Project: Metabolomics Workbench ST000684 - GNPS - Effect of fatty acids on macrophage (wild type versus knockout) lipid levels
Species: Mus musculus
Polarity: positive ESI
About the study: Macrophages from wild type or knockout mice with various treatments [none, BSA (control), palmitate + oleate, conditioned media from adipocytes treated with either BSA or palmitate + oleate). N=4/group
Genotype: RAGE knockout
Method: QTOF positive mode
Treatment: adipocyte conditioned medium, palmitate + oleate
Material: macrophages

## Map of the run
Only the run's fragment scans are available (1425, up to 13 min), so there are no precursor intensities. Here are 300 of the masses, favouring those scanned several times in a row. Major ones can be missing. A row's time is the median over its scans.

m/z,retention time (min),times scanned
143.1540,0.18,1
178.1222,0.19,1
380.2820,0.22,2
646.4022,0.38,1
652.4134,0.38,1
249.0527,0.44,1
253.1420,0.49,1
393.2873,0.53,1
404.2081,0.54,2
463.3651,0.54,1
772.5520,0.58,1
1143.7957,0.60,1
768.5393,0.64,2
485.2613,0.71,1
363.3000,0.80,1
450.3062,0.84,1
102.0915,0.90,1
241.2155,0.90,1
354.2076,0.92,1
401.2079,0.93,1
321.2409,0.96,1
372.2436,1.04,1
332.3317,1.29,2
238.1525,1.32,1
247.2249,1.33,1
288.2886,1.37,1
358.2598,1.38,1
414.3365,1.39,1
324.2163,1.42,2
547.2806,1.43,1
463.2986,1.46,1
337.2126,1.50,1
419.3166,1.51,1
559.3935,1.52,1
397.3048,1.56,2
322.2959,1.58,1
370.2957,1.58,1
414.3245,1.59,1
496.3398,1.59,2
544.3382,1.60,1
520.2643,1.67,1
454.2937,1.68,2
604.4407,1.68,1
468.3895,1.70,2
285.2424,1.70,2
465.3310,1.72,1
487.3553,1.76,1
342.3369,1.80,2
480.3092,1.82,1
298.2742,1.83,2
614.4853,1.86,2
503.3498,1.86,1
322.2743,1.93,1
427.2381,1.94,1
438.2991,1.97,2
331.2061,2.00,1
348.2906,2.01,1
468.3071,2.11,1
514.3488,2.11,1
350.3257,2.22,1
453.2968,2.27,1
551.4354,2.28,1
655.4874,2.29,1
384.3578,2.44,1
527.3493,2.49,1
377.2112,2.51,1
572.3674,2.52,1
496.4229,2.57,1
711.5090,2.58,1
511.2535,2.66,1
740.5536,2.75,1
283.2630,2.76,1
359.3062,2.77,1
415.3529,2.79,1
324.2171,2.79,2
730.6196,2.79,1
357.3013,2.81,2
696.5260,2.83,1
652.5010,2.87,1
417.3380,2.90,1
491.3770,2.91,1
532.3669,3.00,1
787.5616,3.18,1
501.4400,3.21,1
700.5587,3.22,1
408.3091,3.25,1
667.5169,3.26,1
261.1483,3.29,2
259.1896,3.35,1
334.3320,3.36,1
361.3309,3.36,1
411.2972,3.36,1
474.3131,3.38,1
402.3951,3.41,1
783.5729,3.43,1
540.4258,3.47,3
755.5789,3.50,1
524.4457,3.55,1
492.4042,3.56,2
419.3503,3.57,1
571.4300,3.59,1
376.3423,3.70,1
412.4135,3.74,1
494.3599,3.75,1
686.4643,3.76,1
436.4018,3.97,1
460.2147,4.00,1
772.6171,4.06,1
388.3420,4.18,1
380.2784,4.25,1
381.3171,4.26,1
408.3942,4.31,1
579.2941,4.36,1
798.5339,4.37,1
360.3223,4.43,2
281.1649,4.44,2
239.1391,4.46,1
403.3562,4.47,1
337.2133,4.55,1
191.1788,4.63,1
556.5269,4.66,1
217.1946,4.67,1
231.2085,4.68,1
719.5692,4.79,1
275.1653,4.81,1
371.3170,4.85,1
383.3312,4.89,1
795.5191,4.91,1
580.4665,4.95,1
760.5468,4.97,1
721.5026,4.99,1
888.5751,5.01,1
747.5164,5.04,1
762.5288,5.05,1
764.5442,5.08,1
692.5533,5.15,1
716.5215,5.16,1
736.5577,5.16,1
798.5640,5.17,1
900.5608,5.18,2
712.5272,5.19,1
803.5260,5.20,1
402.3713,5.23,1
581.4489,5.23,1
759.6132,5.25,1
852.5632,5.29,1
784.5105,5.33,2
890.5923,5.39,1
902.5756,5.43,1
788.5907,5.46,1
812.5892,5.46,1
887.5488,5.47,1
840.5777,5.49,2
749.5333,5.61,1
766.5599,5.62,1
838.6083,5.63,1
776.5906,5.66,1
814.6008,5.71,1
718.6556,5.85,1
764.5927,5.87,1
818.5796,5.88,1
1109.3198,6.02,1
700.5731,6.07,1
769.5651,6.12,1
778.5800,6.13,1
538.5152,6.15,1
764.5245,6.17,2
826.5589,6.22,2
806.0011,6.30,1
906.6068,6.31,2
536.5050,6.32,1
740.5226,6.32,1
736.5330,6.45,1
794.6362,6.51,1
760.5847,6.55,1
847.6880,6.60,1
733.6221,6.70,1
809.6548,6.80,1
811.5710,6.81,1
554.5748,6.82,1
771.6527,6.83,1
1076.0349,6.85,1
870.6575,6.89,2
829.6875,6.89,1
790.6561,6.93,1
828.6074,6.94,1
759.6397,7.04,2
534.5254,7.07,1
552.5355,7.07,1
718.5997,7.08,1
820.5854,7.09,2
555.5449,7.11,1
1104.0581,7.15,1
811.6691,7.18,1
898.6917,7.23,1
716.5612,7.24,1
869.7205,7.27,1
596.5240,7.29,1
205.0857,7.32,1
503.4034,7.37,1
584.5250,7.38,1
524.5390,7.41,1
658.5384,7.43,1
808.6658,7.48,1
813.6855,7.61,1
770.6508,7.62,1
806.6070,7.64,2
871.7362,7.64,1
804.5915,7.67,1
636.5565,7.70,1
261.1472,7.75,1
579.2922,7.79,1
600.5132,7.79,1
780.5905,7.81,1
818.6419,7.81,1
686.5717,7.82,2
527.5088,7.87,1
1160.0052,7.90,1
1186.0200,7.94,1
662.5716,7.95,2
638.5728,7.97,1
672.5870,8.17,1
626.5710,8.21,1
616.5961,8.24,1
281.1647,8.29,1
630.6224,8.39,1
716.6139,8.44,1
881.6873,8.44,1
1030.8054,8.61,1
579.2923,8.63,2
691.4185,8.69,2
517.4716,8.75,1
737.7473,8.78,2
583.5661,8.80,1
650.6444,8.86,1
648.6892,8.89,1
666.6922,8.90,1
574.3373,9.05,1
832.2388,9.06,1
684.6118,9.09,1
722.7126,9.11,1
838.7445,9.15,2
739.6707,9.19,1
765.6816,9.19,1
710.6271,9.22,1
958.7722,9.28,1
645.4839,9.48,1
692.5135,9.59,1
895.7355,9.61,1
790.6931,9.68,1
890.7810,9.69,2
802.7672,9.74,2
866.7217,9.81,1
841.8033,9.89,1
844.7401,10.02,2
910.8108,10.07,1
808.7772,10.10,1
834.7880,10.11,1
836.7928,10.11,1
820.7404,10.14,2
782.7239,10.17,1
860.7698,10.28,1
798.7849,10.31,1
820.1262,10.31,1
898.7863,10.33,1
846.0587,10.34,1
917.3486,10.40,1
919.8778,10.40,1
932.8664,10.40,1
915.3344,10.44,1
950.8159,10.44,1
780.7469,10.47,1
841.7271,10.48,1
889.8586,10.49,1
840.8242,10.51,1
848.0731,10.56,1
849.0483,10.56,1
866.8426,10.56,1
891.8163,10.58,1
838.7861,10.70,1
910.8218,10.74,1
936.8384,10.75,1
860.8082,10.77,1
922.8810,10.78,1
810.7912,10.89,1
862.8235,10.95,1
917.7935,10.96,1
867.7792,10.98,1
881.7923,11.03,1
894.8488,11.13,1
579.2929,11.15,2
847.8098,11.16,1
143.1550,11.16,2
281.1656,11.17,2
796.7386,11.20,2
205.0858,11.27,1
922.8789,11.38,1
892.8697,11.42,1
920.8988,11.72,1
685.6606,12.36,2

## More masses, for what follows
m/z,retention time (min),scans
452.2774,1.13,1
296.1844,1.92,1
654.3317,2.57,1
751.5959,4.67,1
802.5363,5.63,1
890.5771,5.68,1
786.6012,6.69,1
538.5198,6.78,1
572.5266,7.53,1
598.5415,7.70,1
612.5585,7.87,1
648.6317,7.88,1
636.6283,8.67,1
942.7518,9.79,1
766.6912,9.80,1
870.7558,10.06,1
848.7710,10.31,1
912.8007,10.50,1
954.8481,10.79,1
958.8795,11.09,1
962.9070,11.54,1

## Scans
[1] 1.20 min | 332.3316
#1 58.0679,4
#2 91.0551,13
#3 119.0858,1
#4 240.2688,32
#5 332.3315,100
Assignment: Benzyl-dimethyl-tetradecylammonium, CCCCCCCCCCCCCC[N+](C)(C)Cc1ccccc1 or a close isomer (C23H42N, [M]+). Estimated probability 0.97. Class: Benzene and substituted derivatives.
Peak formulas, by exact mass:
  91.0551: C7H7+
  240.2688: C16H34N+ loss of C7H8
  332.3315: C23H42N+ precursor

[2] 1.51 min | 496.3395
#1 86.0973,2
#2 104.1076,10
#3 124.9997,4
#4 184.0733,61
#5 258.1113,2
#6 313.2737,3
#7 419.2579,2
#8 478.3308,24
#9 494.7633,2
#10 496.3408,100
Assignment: lysophosphatidylcholine; LPC 16:0; C24H50NO7P; [M+H]+.
Peak formulas, by exact mass:
  86.0973: C5H12N+
  104.1076: C5H14NO+
  124.9997: C2H6O4P+
  184.0733: C5H15NO4P+
  313.2737: C19H37O3+
  478.3308: C24H49NO6P+ loss of H2O
  496.3408: C24H51NO7P+ precursor

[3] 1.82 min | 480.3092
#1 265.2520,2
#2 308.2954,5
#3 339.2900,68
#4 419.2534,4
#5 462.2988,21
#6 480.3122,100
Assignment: lysophosphatidylethanolamine; LPE 18:1; C23H46NO7P; [M+H]+.
Peak formulas, by exact mass:
  308.2954: C20H38NO+
  339.2900: C21H39O3+
  462.2988: C23H45NO6P+ loss of H2O
  480.3122: C23H47NO7P+ precursor

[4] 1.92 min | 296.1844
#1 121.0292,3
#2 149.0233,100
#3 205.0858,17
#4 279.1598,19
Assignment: [M+NH4]+ of C16H22O4; probably Dibutyl phthalate, CCCCOC(=O)c1ccccc1C(=O)OCCCC or a near isomer. Estimated probability 0.90. Class: Benzene and substituted derivatives.
Chance of each structure for C16H22O4 [M+NH4]+:
  Dibutyl phthalate, CCCCOC(=O)c1ccccc1C(=O)OCCCC, p=45%
  Diisobutyl phthalate, CC(C)COC(=O)c1ccccc1C(=O)OCC(C)C, p=3%
  none of these, p=52%
Peak formulas, by exact mass:
  149.0233: C8H5O3+
  279.1598: C16H23O4+ loss of NH3

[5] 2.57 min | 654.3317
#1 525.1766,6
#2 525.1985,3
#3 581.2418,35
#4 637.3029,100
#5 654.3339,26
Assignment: Tentatively CC(C)(C)c1ccc(OP2(=O)OCC3(CO2)COP(=O)(Oc2ccc(C(C)(C)C)cc2C(C)(C)C)OC3)c(C(C)(C)C)c1 (C33H50O8P2, [M+NH4]+). Estimated probability 0.62.
Chance of each structure for C33H50O8P2 [M+NH4]+:
  CC(C)(C)c1ccc(OP2(=O)OCC3(CO2)COP(=O)(Oc2ccc(C(C)(C)C)cc2C(C)(C)C)OC3)c(C(C)(C)C)c1, p=62%
  none of these, p=38%
Peak formulas, by exact mass:
  581.2418: C29H43O8P2+ loss of C4H11N
  637.3029: C33H51O8P2+ loss of NH3
  654.3339: C33H54NO8P2+ precursor

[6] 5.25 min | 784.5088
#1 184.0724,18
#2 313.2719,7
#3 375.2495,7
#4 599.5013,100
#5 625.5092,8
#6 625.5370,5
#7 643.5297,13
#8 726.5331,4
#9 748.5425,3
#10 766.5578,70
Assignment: [M+H]+ of PS 36:4, C42H74NO10P (rule-based lipid annotation).
Peak formulas, by exact mass:
  599.5013: C39H67O4+
  625.5370: C38H73O6+
  643.5297: C41H71O5+

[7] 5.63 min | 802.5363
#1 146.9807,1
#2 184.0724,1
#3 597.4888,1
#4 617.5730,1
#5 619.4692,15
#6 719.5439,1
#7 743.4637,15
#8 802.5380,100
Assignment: Probably PC 36:5, C44H78NO8P, as [M+Na]+. Estimated probability 0.86.
Peak formulas, by exact mass:
  597.4888: C39H65O4+
  743.4637: C41H69NaO8P+ loss of C3H9N
  802.5380: C44H78NNaO8P+ precursor

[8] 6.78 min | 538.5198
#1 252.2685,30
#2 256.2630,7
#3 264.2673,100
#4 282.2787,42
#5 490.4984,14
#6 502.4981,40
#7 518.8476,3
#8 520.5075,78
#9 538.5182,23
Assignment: [M+H]+ of Cer 18:1;O2/16:0, C34H67NO3 (rule-based lipid annotation).
Peak formulas, by exact mass:
  252.2685: C17H34N+
  256.2630: C16H34NO+
  264.2673: C18H34N+
  282.2787: C18H36NO+
  490.4984: C33H64NO+ loss of CH4O2
  502.4981: C34H64NO+ loss of 2 H2O
  520.5075: C34H66NO2+ loss of H2O
  538.5182: C34H68NO3+ precursor

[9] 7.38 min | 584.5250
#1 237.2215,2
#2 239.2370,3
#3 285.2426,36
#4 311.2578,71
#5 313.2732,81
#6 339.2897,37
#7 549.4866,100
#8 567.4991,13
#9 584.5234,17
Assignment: DG 32:1, C35H66O5, [M+NH4]+; diacylglycerol by its class-specific fragments.
Peak formulas, by exact mass:
  285.2426: C17H33O3+
  311.2578: C19H35O3+
  313.2732: C19H37O3+
  339.2897: C21H39O3+
  549.4866: C35H65O4+ loss of H2O + NH3
  567.4991: C35H67O5+ loss of NH3
  584.5234: C35H70NO5+ precursor

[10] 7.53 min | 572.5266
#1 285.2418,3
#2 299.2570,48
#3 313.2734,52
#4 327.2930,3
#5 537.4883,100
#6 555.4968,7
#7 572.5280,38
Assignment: Level 3: DG 15:0_16:0 | C34H66O5 | [M+NH4]+.
Peak formulas, by exact mass:
  299.2570: C18H35O3+
  313.2734: C19H37O3+
  537.4883: C34H65O4+ loss of H2O + NH3
  555.4968: C34H67O5+ loss of NH3
  572.5280: C34H70NO5+ precursor

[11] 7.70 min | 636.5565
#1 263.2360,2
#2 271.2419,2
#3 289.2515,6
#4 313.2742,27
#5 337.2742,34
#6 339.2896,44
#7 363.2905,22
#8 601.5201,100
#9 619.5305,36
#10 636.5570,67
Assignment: Fragments are those of a diacylglycerol. Mass fits DG 36:3, C39H70O5, as [M+NH4]+.
Peak formulas, by exact mass:
  289.2515: C20H33O+
  313.2742: C19H37O3+
  337.2742: C21H37O3+
  339.2896: C21H39O3+
  363.2905: C23H39O3+
  601.5201: C39H69O4+ loss of H2O + NH3
  619.5305: C39H71O5+ loss of NH3
  636.5570: C39H74NO5+ precursor

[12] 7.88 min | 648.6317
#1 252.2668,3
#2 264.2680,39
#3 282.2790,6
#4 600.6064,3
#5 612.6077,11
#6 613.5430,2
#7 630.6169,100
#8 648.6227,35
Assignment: [M+H]+ of Cer 18:1;O2/24:1, C42H81NO3 (rule-based lipid annotation).
Peak formulas, by exact mass:
  264.2680: C18H34N+
  282.2790: C18H36NO+
  612.6077: C42H78NO+ loss of 2 H2O
  630.6169: C42H80NO2+ loss of H2O
  648.6227: C42H82NO3+ precursor

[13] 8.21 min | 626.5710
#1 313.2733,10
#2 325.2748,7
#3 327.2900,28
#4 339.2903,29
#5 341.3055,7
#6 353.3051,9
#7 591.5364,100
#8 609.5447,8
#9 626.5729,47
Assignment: Fragments are those of a diacylglycerol. Mass fits DG 35:1, C38H72O5, as [M+NH4]+. Only the total of carbons and double bonds is known.
Peak formulas, by exact mass:
  313.2733: C19H37O3+
  325.2748: C20H37O3+
  327.2900: C20H39O3+
  339.2903: C21H39O3+
  341.3055: C21H41O3+
  353.3051: C22H41O3+
  591.5364: C38H71O4+ loss of H2O + NH3
  609.5447: C38H73O5+ loss of NH3
  626.5729: C38H76NO5+ precursor

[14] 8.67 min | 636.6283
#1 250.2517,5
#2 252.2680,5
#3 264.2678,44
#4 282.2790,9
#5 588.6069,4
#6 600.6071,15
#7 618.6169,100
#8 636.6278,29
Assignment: ceramide; Cer 18:1;O2/23:0; C41H81NO3; [M+H]+. Double-bond positions are not determined.
Peak formulas, by exact mass:
  250.2517: C17H32N+
  252.2680: C17H34N+
  264.2678: C18H34N+
  282.2790: C18H36NO+
  588.6069: C40H78NO+ loss of CH4O2
  600.6071: C41H78NO+ loss of 2 H2O
  618.6169: C41H80NO2+ loss of H2O
  636.6278: C41H82NO3+ precursor

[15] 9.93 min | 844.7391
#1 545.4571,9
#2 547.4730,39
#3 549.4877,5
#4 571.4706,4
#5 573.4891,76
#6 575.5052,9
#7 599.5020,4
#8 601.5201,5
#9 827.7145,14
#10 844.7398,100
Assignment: [M+NH4]+ of TG 50:4, C53H94O6 (rule-based lipid annotation).
Peak formulas, by exact mass:
  545.4571: C35H61O4+
  547.4730: C35H63O4+
  549.4877: C35H65O4+
  571.4706: C37H63O4+
  573.4891: C37H65O4+
  575.5052: C37H67O4+
  599.5020: C39H67O4+
  601.5201: C39H69O4+
  827.7145: C53H95O6+ loss of NH3
  844.7398: C53H98NO6+ precursor

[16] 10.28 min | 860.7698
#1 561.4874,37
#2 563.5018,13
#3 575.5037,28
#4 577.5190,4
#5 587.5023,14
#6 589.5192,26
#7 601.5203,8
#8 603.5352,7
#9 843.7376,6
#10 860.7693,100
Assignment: [M+NH4]+ of TG 51:3, C54H98O6 (rule-based lipid annotation).
Peak formulas, by exact mass:
  561.4874: C36H65O4+
  563.5018: C36H67O4+
  575.5037: C37H67O4+
  577.5190: C37H69O4+
  587.5023: C38H67O4+
  589.5192: C38H69O4+
  601.5203: C39H69O4+
  603.5352: C39H71O4+
  860.7693: C54H102NO6+ precursor

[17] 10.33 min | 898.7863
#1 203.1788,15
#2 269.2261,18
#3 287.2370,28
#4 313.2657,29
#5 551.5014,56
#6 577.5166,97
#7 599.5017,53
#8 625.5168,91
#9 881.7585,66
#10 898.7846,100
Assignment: [M+NH4]+ of TG 54:5, C57H100O6 (rule-based lipid annotation).
Peak formulas, by exact mass:
  203.1788: C15H23+
  269.2261: C20H29+
  287.2370: C20H31O+
  551.5014: C35H67O4+
  577.5166: C37H69O4+
  599.5017: C39H67O4+
  625.5168: C41H69O4+
  881.7585: C57H101O6+ loss of NH3
  898.7846: C57H104NO6+ precursor

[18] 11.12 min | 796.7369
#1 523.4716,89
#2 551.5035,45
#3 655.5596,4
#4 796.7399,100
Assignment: Lipid: TG 46:0 (C49H94O6, [M+NH4]+). Only the total of carbons and double bonds is known.
Peak formulas, by exact mass:
  523.4716: C33H63O4+
  551.5035: C35H67O4+
  796.7399: C49H98NO6+ precursor

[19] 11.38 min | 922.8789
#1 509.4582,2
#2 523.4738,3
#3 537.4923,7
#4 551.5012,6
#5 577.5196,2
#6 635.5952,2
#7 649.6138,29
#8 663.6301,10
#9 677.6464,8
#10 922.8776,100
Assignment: triacylglycerol; TG 55:0; C58H112O6; [M+NH4]+.
Peak formulas, by exact mass:
  509.4582: C32H61O4+
  523.4738: C33H63O4+
  551.5012: C35H67O4+
  635.5952: C41H79O4+
  649.6138: C42H81O4+
  663.6301: C43H83O4+
  677.6464: C44H85O4+
  922.8776: C58H116NO6+ precursor

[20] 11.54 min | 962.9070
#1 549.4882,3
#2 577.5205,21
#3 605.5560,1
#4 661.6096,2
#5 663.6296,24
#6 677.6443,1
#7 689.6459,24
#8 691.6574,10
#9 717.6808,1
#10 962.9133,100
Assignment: [M+NH4]+ of TG 58:1, C61H116O6 (rule-based lipid annotation).
Peak formulas, by exact mass:
  549.4882: C35H65O4+
  577.5205: C37H69O4+
  661.6096: C43H81O4+
  663.6296: C43H83O4+
  689.6459: C45H85O4+
  691.6574: C45H87O4+
  962.9133: C61H120NO6+ precursor

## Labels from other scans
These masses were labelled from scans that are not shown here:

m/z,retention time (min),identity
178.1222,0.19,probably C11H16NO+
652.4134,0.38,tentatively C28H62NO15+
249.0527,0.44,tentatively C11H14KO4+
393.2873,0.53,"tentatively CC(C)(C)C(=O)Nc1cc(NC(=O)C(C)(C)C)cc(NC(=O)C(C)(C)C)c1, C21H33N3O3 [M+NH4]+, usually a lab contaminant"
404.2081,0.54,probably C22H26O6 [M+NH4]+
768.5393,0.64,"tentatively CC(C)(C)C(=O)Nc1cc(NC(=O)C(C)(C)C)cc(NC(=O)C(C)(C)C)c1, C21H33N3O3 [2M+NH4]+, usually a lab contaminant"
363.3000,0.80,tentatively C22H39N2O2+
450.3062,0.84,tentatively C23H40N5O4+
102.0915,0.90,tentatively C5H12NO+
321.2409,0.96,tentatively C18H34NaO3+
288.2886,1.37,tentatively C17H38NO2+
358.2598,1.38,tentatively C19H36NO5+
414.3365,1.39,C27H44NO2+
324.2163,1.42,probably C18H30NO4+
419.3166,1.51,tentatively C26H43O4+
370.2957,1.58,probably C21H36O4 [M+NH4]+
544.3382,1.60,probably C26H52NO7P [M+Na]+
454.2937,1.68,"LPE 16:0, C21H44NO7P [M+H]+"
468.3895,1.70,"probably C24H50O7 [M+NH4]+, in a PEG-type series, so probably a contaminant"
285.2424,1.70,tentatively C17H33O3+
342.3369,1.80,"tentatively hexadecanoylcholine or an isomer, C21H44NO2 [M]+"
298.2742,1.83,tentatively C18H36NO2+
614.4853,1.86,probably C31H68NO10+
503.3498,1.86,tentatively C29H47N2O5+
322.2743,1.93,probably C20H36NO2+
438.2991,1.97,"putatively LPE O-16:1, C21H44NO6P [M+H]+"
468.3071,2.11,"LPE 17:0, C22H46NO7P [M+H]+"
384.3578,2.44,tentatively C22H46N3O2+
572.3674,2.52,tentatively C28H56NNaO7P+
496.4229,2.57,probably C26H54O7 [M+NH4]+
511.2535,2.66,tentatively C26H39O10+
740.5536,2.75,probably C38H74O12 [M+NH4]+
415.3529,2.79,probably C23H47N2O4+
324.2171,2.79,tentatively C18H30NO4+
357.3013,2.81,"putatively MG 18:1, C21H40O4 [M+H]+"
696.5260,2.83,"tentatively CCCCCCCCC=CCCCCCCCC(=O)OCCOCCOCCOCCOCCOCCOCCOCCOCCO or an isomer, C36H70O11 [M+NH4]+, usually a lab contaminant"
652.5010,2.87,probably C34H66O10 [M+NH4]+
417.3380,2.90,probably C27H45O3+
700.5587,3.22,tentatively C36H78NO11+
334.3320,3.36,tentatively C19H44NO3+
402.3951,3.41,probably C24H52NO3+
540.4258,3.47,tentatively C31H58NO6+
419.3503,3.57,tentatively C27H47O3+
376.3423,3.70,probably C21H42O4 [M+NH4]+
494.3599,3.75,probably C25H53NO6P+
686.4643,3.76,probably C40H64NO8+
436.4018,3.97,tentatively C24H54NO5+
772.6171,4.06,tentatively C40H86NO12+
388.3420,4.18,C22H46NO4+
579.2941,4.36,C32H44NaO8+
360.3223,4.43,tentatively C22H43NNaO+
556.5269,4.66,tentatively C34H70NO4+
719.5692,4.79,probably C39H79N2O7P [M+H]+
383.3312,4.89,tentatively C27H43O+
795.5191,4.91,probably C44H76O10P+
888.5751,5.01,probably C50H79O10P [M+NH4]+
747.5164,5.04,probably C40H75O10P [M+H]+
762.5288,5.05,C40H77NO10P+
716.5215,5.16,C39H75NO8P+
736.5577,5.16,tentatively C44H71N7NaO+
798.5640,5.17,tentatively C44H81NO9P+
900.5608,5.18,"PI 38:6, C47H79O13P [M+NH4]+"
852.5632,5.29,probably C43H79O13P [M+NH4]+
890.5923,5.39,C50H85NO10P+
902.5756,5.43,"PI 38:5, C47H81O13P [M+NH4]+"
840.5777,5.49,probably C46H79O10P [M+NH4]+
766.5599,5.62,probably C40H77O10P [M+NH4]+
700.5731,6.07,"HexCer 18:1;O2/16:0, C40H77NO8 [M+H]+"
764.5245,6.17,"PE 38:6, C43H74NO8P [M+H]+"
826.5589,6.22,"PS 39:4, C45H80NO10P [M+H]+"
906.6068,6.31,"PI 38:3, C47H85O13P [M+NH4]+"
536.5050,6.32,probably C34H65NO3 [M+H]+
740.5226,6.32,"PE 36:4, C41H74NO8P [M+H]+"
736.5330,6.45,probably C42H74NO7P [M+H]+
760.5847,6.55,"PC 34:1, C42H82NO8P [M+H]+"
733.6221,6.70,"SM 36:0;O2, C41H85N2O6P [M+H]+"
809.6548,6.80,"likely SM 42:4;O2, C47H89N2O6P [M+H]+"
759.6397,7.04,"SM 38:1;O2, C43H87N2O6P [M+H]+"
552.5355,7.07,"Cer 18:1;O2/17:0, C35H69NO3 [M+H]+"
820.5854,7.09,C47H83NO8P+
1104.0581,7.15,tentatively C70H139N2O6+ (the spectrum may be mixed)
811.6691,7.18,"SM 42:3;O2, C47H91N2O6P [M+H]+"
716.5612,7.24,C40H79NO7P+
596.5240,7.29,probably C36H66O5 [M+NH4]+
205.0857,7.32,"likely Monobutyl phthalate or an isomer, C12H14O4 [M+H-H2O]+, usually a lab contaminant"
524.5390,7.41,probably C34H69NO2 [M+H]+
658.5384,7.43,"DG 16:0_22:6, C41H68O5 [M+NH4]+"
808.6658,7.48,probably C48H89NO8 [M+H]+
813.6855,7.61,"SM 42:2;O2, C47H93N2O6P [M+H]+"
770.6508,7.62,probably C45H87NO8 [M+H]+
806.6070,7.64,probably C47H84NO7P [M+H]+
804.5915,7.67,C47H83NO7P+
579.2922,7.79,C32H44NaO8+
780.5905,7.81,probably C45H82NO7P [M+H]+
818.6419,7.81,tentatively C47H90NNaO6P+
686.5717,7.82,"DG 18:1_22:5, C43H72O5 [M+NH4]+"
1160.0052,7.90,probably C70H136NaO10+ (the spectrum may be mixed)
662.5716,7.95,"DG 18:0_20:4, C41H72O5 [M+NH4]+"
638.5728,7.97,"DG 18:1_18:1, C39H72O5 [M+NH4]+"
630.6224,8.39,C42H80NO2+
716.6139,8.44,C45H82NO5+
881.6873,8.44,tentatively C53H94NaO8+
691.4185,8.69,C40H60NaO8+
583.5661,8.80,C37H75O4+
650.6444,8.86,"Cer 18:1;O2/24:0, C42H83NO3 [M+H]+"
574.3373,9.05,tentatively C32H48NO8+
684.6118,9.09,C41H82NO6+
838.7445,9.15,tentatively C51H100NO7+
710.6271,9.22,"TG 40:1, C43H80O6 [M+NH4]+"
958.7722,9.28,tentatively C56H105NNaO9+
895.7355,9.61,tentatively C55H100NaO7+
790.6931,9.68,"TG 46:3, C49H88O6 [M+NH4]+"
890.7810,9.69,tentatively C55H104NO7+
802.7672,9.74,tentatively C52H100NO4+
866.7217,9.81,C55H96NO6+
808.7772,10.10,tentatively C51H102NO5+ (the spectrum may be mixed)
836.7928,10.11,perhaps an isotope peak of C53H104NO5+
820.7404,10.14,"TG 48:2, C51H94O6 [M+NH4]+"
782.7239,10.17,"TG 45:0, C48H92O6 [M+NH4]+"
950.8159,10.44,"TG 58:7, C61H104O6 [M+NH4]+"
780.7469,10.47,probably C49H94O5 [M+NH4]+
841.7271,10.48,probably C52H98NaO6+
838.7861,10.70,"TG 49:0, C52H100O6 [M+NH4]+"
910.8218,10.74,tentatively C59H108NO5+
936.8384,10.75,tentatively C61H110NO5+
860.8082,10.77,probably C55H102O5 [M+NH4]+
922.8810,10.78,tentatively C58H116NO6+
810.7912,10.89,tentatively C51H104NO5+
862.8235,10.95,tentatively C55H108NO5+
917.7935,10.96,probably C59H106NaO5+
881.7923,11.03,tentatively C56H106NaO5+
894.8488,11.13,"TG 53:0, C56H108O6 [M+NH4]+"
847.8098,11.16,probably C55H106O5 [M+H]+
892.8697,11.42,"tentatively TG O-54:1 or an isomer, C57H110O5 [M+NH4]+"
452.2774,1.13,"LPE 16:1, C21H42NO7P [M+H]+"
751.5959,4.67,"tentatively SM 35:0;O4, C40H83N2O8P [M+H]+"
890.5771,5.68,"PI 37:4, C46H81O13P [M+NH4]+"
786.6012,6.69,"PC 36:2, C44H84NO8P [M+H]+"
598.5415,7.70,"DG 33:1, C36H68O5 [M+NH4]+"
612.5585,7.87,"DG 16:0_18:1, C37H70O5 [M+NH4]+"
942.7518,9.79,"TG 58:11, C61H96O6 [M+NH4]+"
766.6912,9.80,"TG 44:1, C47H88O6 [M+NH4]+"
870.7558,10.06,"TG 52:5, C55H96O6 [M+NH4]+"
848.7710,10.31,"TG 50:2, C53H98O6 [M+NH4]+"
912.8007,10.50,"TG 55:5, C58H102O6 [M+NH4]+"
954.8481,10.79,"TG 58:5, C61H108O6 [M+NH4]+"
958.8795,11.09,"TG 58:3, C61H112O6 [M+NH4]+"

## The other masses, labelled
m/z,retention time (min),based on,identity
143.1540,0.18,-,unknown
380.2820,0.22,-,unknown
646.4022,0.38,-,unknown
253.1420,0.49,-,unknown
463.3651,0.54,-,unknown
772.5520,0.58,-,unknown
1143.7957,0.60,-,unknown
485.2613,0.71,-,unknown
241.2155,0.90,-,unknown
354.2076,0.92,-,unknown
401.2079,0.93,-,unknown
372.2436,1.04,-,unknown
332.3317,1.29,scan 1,"Benzyl-dimethyl-tetradecylammonium or an isomer, C23H42N [M]+, usually a lab contaminant"
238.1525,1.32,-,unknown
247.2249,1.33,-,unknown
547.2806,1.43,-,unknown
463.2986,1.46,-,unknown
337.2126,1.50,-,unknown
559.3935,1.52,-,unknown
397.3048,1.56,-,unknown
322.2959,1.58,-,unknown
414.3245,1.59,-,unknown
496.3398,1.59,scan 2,"LPC 16:0, C24H50NO7P [M+H]+"
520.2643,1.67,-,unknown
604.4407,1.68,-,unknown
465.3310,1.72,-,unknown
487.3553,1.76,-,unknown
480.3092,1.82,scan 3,"LPE 18:1, C23H46NO7P [M+H]+"
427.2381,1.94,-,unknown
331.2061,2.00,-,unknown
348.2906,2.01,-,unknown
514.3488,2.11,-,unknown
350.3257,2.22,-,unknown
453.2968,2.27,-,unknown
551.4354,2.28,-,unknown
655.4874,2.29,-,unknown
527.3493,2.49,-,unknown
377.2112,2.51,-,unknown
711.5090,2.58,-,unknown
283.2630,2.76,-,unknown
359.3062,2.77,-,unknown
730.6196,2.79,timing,probably [2M+NH4]+ of the molecule that gives 357.3013 (putatively MG 18:1)
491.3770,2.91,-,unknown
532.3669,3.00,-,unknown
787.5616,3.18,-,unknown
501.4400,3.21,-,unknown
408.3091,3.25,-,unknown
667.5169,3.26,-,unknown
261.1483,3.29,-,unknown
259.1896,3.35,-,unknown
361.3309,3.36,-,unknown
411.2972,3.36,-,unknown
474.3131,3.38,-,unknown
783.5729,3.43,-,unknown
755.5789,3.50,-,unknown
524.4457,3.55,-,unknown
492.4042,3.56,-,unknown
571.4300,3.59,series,"likely an ethoxylated polymer, in a series 44.026 Da apart in neutral mass"
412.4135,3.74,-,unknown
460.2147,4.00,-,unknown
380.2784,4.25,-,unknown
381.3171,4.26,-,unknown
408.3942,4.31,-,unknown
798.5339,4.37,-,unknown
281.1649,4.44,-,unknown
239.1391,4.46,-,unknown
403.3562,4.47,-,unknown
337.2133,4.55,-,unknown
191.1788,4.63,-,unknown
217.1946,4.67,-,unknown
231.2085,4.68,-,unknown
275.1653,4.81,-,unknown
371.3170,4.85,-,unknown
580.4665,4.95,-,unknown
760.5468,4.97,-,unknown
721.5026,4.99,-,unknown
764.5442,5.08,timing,probably [M+NH4]+ of the molecule that gives 747.5164 (C40H75O10P)
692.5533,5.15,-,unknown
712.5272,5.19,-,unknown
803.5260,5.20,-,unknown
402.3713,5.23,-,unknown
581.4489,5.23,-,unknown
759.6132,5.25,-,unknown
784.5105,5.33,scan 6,"PS 36:4, C42H74NO10P [M+H]+"
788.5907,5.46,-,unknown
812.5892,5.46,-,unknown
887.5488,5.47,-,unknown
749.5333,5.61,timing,probably [M+H]+ of the molecule that gives 766.5599 (C40H77O10P)
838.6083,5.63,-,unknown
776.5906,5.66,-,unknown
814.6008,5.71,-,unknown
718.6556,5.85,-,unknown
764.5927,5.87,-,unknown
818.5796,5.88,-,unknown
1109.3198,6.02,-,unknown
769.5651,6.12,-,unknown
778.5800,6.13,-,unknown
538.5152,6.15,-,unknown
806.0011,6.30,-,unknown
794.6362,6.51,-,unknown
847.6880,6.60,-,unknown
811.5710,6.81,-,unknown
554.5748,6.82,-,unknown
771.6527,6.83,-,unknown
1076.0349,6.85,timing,probably [2M+H]+ of the molecule that gives 538.5198 (Cer 18:1;O2/16:0)
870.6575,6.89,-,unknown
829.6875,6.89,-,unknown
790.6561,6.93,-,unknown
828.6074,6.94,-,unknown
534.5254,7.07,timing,probably [M+H-H2O]+ of the molecule that gives 552.5355 (Cer 18:1;O2/17:0)
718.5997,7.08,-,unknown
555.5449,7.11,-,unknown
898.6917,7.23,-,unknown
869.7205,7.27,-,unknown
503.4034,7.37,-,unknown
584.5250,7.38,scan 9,"DG 32:1, C35H66O5 [M+NH4]+"
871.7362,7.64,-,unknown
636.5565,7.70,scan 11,"DG 36:3, C39H70O5 [M+NH4]+"
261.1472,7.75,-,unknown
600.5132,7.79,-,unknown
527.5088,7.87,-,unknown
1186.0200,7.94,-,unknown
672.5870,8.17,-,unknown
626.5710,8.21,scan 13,"DG 35:1, C38H72O5 [M+NH4]+"
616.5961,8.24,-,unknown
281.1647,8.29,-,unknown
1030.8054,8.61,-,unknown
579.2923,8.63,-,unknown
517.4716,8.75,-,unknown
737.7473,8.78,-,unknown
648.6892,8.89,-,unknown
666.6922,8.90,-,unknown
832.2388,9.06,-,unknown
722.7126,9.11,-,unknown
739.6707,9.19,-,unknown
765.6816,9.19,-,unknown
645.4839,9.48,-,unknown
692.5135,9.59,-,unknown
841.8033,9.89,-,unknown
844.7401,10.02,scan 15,"TG 50:4, C53H94O6 [M+NH4]+"
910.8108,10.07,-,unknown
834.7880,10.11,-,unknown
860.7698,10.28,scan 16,"TG 51:3, C54H98O6 [M+NH4]+"
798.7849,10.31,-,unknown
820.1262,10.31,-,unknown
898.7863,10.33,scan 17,"TG 54:5, C57H100O6 [M+NH4]+"
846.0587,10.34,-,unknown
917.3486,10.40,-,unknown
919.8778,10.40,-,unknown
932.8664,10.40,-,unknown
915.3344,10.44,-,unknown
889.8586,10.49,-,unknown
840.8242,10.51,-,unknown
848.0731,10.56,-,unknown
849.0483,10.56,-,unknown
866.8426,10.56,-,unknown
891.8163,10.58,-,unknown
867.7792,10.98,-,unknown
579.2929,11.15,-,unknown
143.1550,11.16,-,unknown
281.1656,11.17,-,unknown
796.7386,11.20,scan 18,"TG 46:0, C49H94O6 [M+NH4]+"
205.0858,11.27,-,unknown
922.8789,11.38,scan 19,"TG 55:0, C58H112O6 [M+NH4]+"
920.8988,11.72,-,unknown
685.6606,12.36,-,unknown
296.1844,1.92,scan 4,"likely Dibutyl phthalate or an isomer, C16H22O4 [M+NH4]+, usually a lab contaminant"
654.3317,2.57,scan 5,"tentatively CC(C)(C)c1ccc(OP2(=O)OCC3(CO2)COP(=O)(Oc2ccc(C(C)(C)C)cc2C(C)(C)C)OC3)c(C(C)(C)C)c1, C33H50O8P2 [M+NH4]+, usually a lab contaminant"
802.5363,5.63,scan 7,"likely PC 36:5, C44H78NO8P [M+Na]+"
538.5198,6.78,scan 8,"Cer 18:1;O2/16:0, C34H67NO3 [M+H]+"
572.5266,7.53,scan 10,"DG 15:0_16:0, C34H66O5 [M+NH4]+"
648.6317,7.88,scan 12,"Cer 18:1;O2/24:1, C42H81NO3 [M+H]+"
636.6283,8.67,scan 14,"Cer 18:1;O2/23:0, C41H81NO3 [M+H]+"
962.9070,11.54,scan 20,"TG 58:1, C61H116O6 [M+NH4]+"

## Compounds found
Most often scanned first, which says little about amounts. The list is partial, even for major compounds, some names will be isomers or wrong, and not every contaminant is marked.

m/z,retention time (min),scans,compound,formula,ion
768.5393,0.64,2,"tentatively CC(C)(C)C(=O)Nc1cc(NC(=O)C(C)(C)C)cc(NC(=O)C(C)(C)C)c1, usually a lab contaminant",C21H33N3O3,[2M+NH4]+
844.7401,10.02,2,TG 50:4,C53H94O6,[M+NH4]+
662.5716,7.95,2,DG 18:0_20:4,C41H72O5,[M+NH4]+
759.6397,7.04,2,SM 38:1;O2,C43H87N2O6P,[M+H]+
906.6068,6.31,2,PI 38:3,C47H85O13P,[M+NH4]+
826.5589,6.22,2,PS 39:4,C45H80NO10P,[M+H]+
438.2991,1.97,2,putatively LPE O-16:1,C21H44NO6P,[M+H]+
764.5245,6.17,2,PE 38:6,C43H74NO8P,[M+H]+
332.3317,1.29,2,"Benzyl-dimethyl-tetradecylammonium or an isomer, usually a lab contaminant",C23H42N,[M]+
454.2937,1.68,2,LPE 16:0,C21H44NO7P,[M+H]+
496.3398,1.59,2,LPC 16:0,C24H50NO7P,[M+H]+
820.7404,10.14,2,TG 48:2,C51H94O6,[M+NH4]+
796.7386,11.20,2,TG 46:0,C49H94O6,[M+NH4]+
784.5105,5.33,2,PS 36:4,C42H74NO10P,[M+H]+
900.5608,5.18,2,PI 38:6,C47H79O13P,[M+NH4]+
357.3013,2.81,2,putatively MG 18:1,C21H40O4,[M+H]+
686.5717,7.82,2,DG 18:1_22:5,C43H72O5,[M+NH4]+
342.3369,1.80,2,tentatively hexadecanoylcholine or an isomer,C21H44NO2,[M]+
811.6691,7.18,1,SM 42:3;O2,C47H91N2O6P,[M+H]+
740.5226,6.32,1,PE 36:4,C41H74NO8P,[M+H]+
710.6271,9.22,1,TG 40:1,C43H80O6,[M+NH4]+
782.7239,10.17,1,TG 45:0,C48H92O6,[M+NH4]+
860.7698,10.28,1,TG 51:3,C54H98O6,[M+NH4]+
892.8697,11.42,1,tentatively TG O-54:1 or an isomer,C57H110O5,[M+NH4]+
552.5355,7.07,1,Cer 18:1;O2/17:0,C35H69NO3,[M+H]+
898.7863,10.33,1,TG 54:5,C57H100O6,[M+NH4]+
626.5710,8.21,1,DG 35:1,C38H72O5,[M+NH4]+
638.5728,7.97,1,DG 18:1_18:1,C39H72O5,[M+NH4]+
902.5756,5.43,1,PI 38:5,C47H81O13P,[M+NH4]+
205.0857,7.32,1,"likely Monobutyl phthalate or an isomer, usually a lab contaminant",C12H14O4,[M+H-H2O]+
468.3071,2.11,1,LPE 17:0,C22H46NO7P,[M+H]+
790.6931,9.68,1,TG 46:3,C49H88O6,[M+NH4]+
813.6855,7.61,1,SM 42:2;O2,C47H93N2O6P,[M+H]+
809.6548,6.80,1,likely SM 42:4;O2,C47H89N2O6P,[M+H]+
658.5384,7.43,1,DG 16:0_22:6,C41H68O5,[M+NH4]+
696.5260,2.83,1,"tentatively CCCCCCCCC=CCCCCCCCC(=O)OCCOCCOCCOCCOCCOCCOCCOCCOCCO or an isomer, usually a lab contaminant",C36H70O11,[M+NH4]+
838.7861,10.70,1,TG 49:0,C52H100O6,[M+NH4]+
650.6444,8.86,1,Cer 18:1;O2/24:0,C42H83NO3,[M+H]+
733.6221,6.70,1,SM 36:0;O2,C41H85N2O6P,[M+H]+
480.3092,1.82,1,LPE 18:1,C23H46NO7P,[M+H]+
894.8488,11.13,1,TG 53:0,C56H108O6,[M+NH4]+
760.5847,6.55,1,PC 34:1,C42H82NO8P,[M+H]+
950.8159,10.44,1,TG 58:7,C61H104O6,[M+NH4]+
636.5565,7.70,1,DG 36:3,C39H70O5,[M+NH4]+
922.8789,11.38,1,TG 55:0,C58H112O6,[M+NH4]+
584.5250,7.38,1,DG 32:1,C35H66O5,[M+NH4]+
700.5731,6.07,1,HexCer 18:1;O2/16:0,C40H77NO8,[M+H]+
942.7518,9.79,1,TG 58:11,C61H96O6,[M+NH4]+
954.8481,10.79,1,TG 58:5,C61H108O6,[M+NH4]+
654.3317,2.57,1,"tentatively CC(C)(C)c1ccc(OP2(=O)OCC3(CO2)COP(=O)(Oc2ccc(C(C)(C)C)cc2C(C)(C)C)OC3)c(C(C)(C)C)c1, usually a lab contaminant",C33H50O8P2,[M+NH4]+
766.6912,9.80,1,TG 44:1,C47H88O6,[M+NH4]+
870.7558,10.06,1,TG 52:5,C55H96O6,[M+NH4]+
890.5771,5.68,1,PI 37:4,C46H81O13P,[M+NH4]+
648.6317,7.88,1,Cer 18:1;O2/24:1,C42H81NO3,[M+H]+
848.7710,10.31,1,TG 50:2,C53H98O6,[M+NH4]+
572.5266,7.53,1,DG 15:0_16:0,C34H66O5,[M+NH4]+
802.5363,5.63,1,likely PC 36:5,C44H78NO8P,[M+Na]+
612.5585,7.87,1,DG 16:0_18:1,C37H70O5,[M+NH4]+
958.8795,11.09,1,TG 58:3,C61H112O6,[M+NH4]+
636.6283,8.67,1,Cer 18:1;O2/23:0,C41H81NO3,[M+H]+
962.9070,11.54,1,TG 58:1,C61H116O6,[M+NH4]+
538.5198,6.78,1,Cer 18:1;O2/16:0,C34H67NO3,[M+H]+
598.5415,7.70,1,DG 33:1,C36H68O5,[M+NH4]+
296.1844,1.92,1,"likely Dibutyl phthalate or an isomer, usually a lab contaminant",C16H22O4,[M+NH4]+
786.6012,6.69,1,PC 36:2,C44H84NO8P,[M+H]+
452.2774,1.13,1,LPE 16:1,C21H42NO7P,[M+H]+
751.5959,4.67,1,tentatively SM 35:0;O4,C40H83N2O8P,[M+H]+
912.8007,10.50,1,TG 55:5,C58H102O6,[M+NH4]+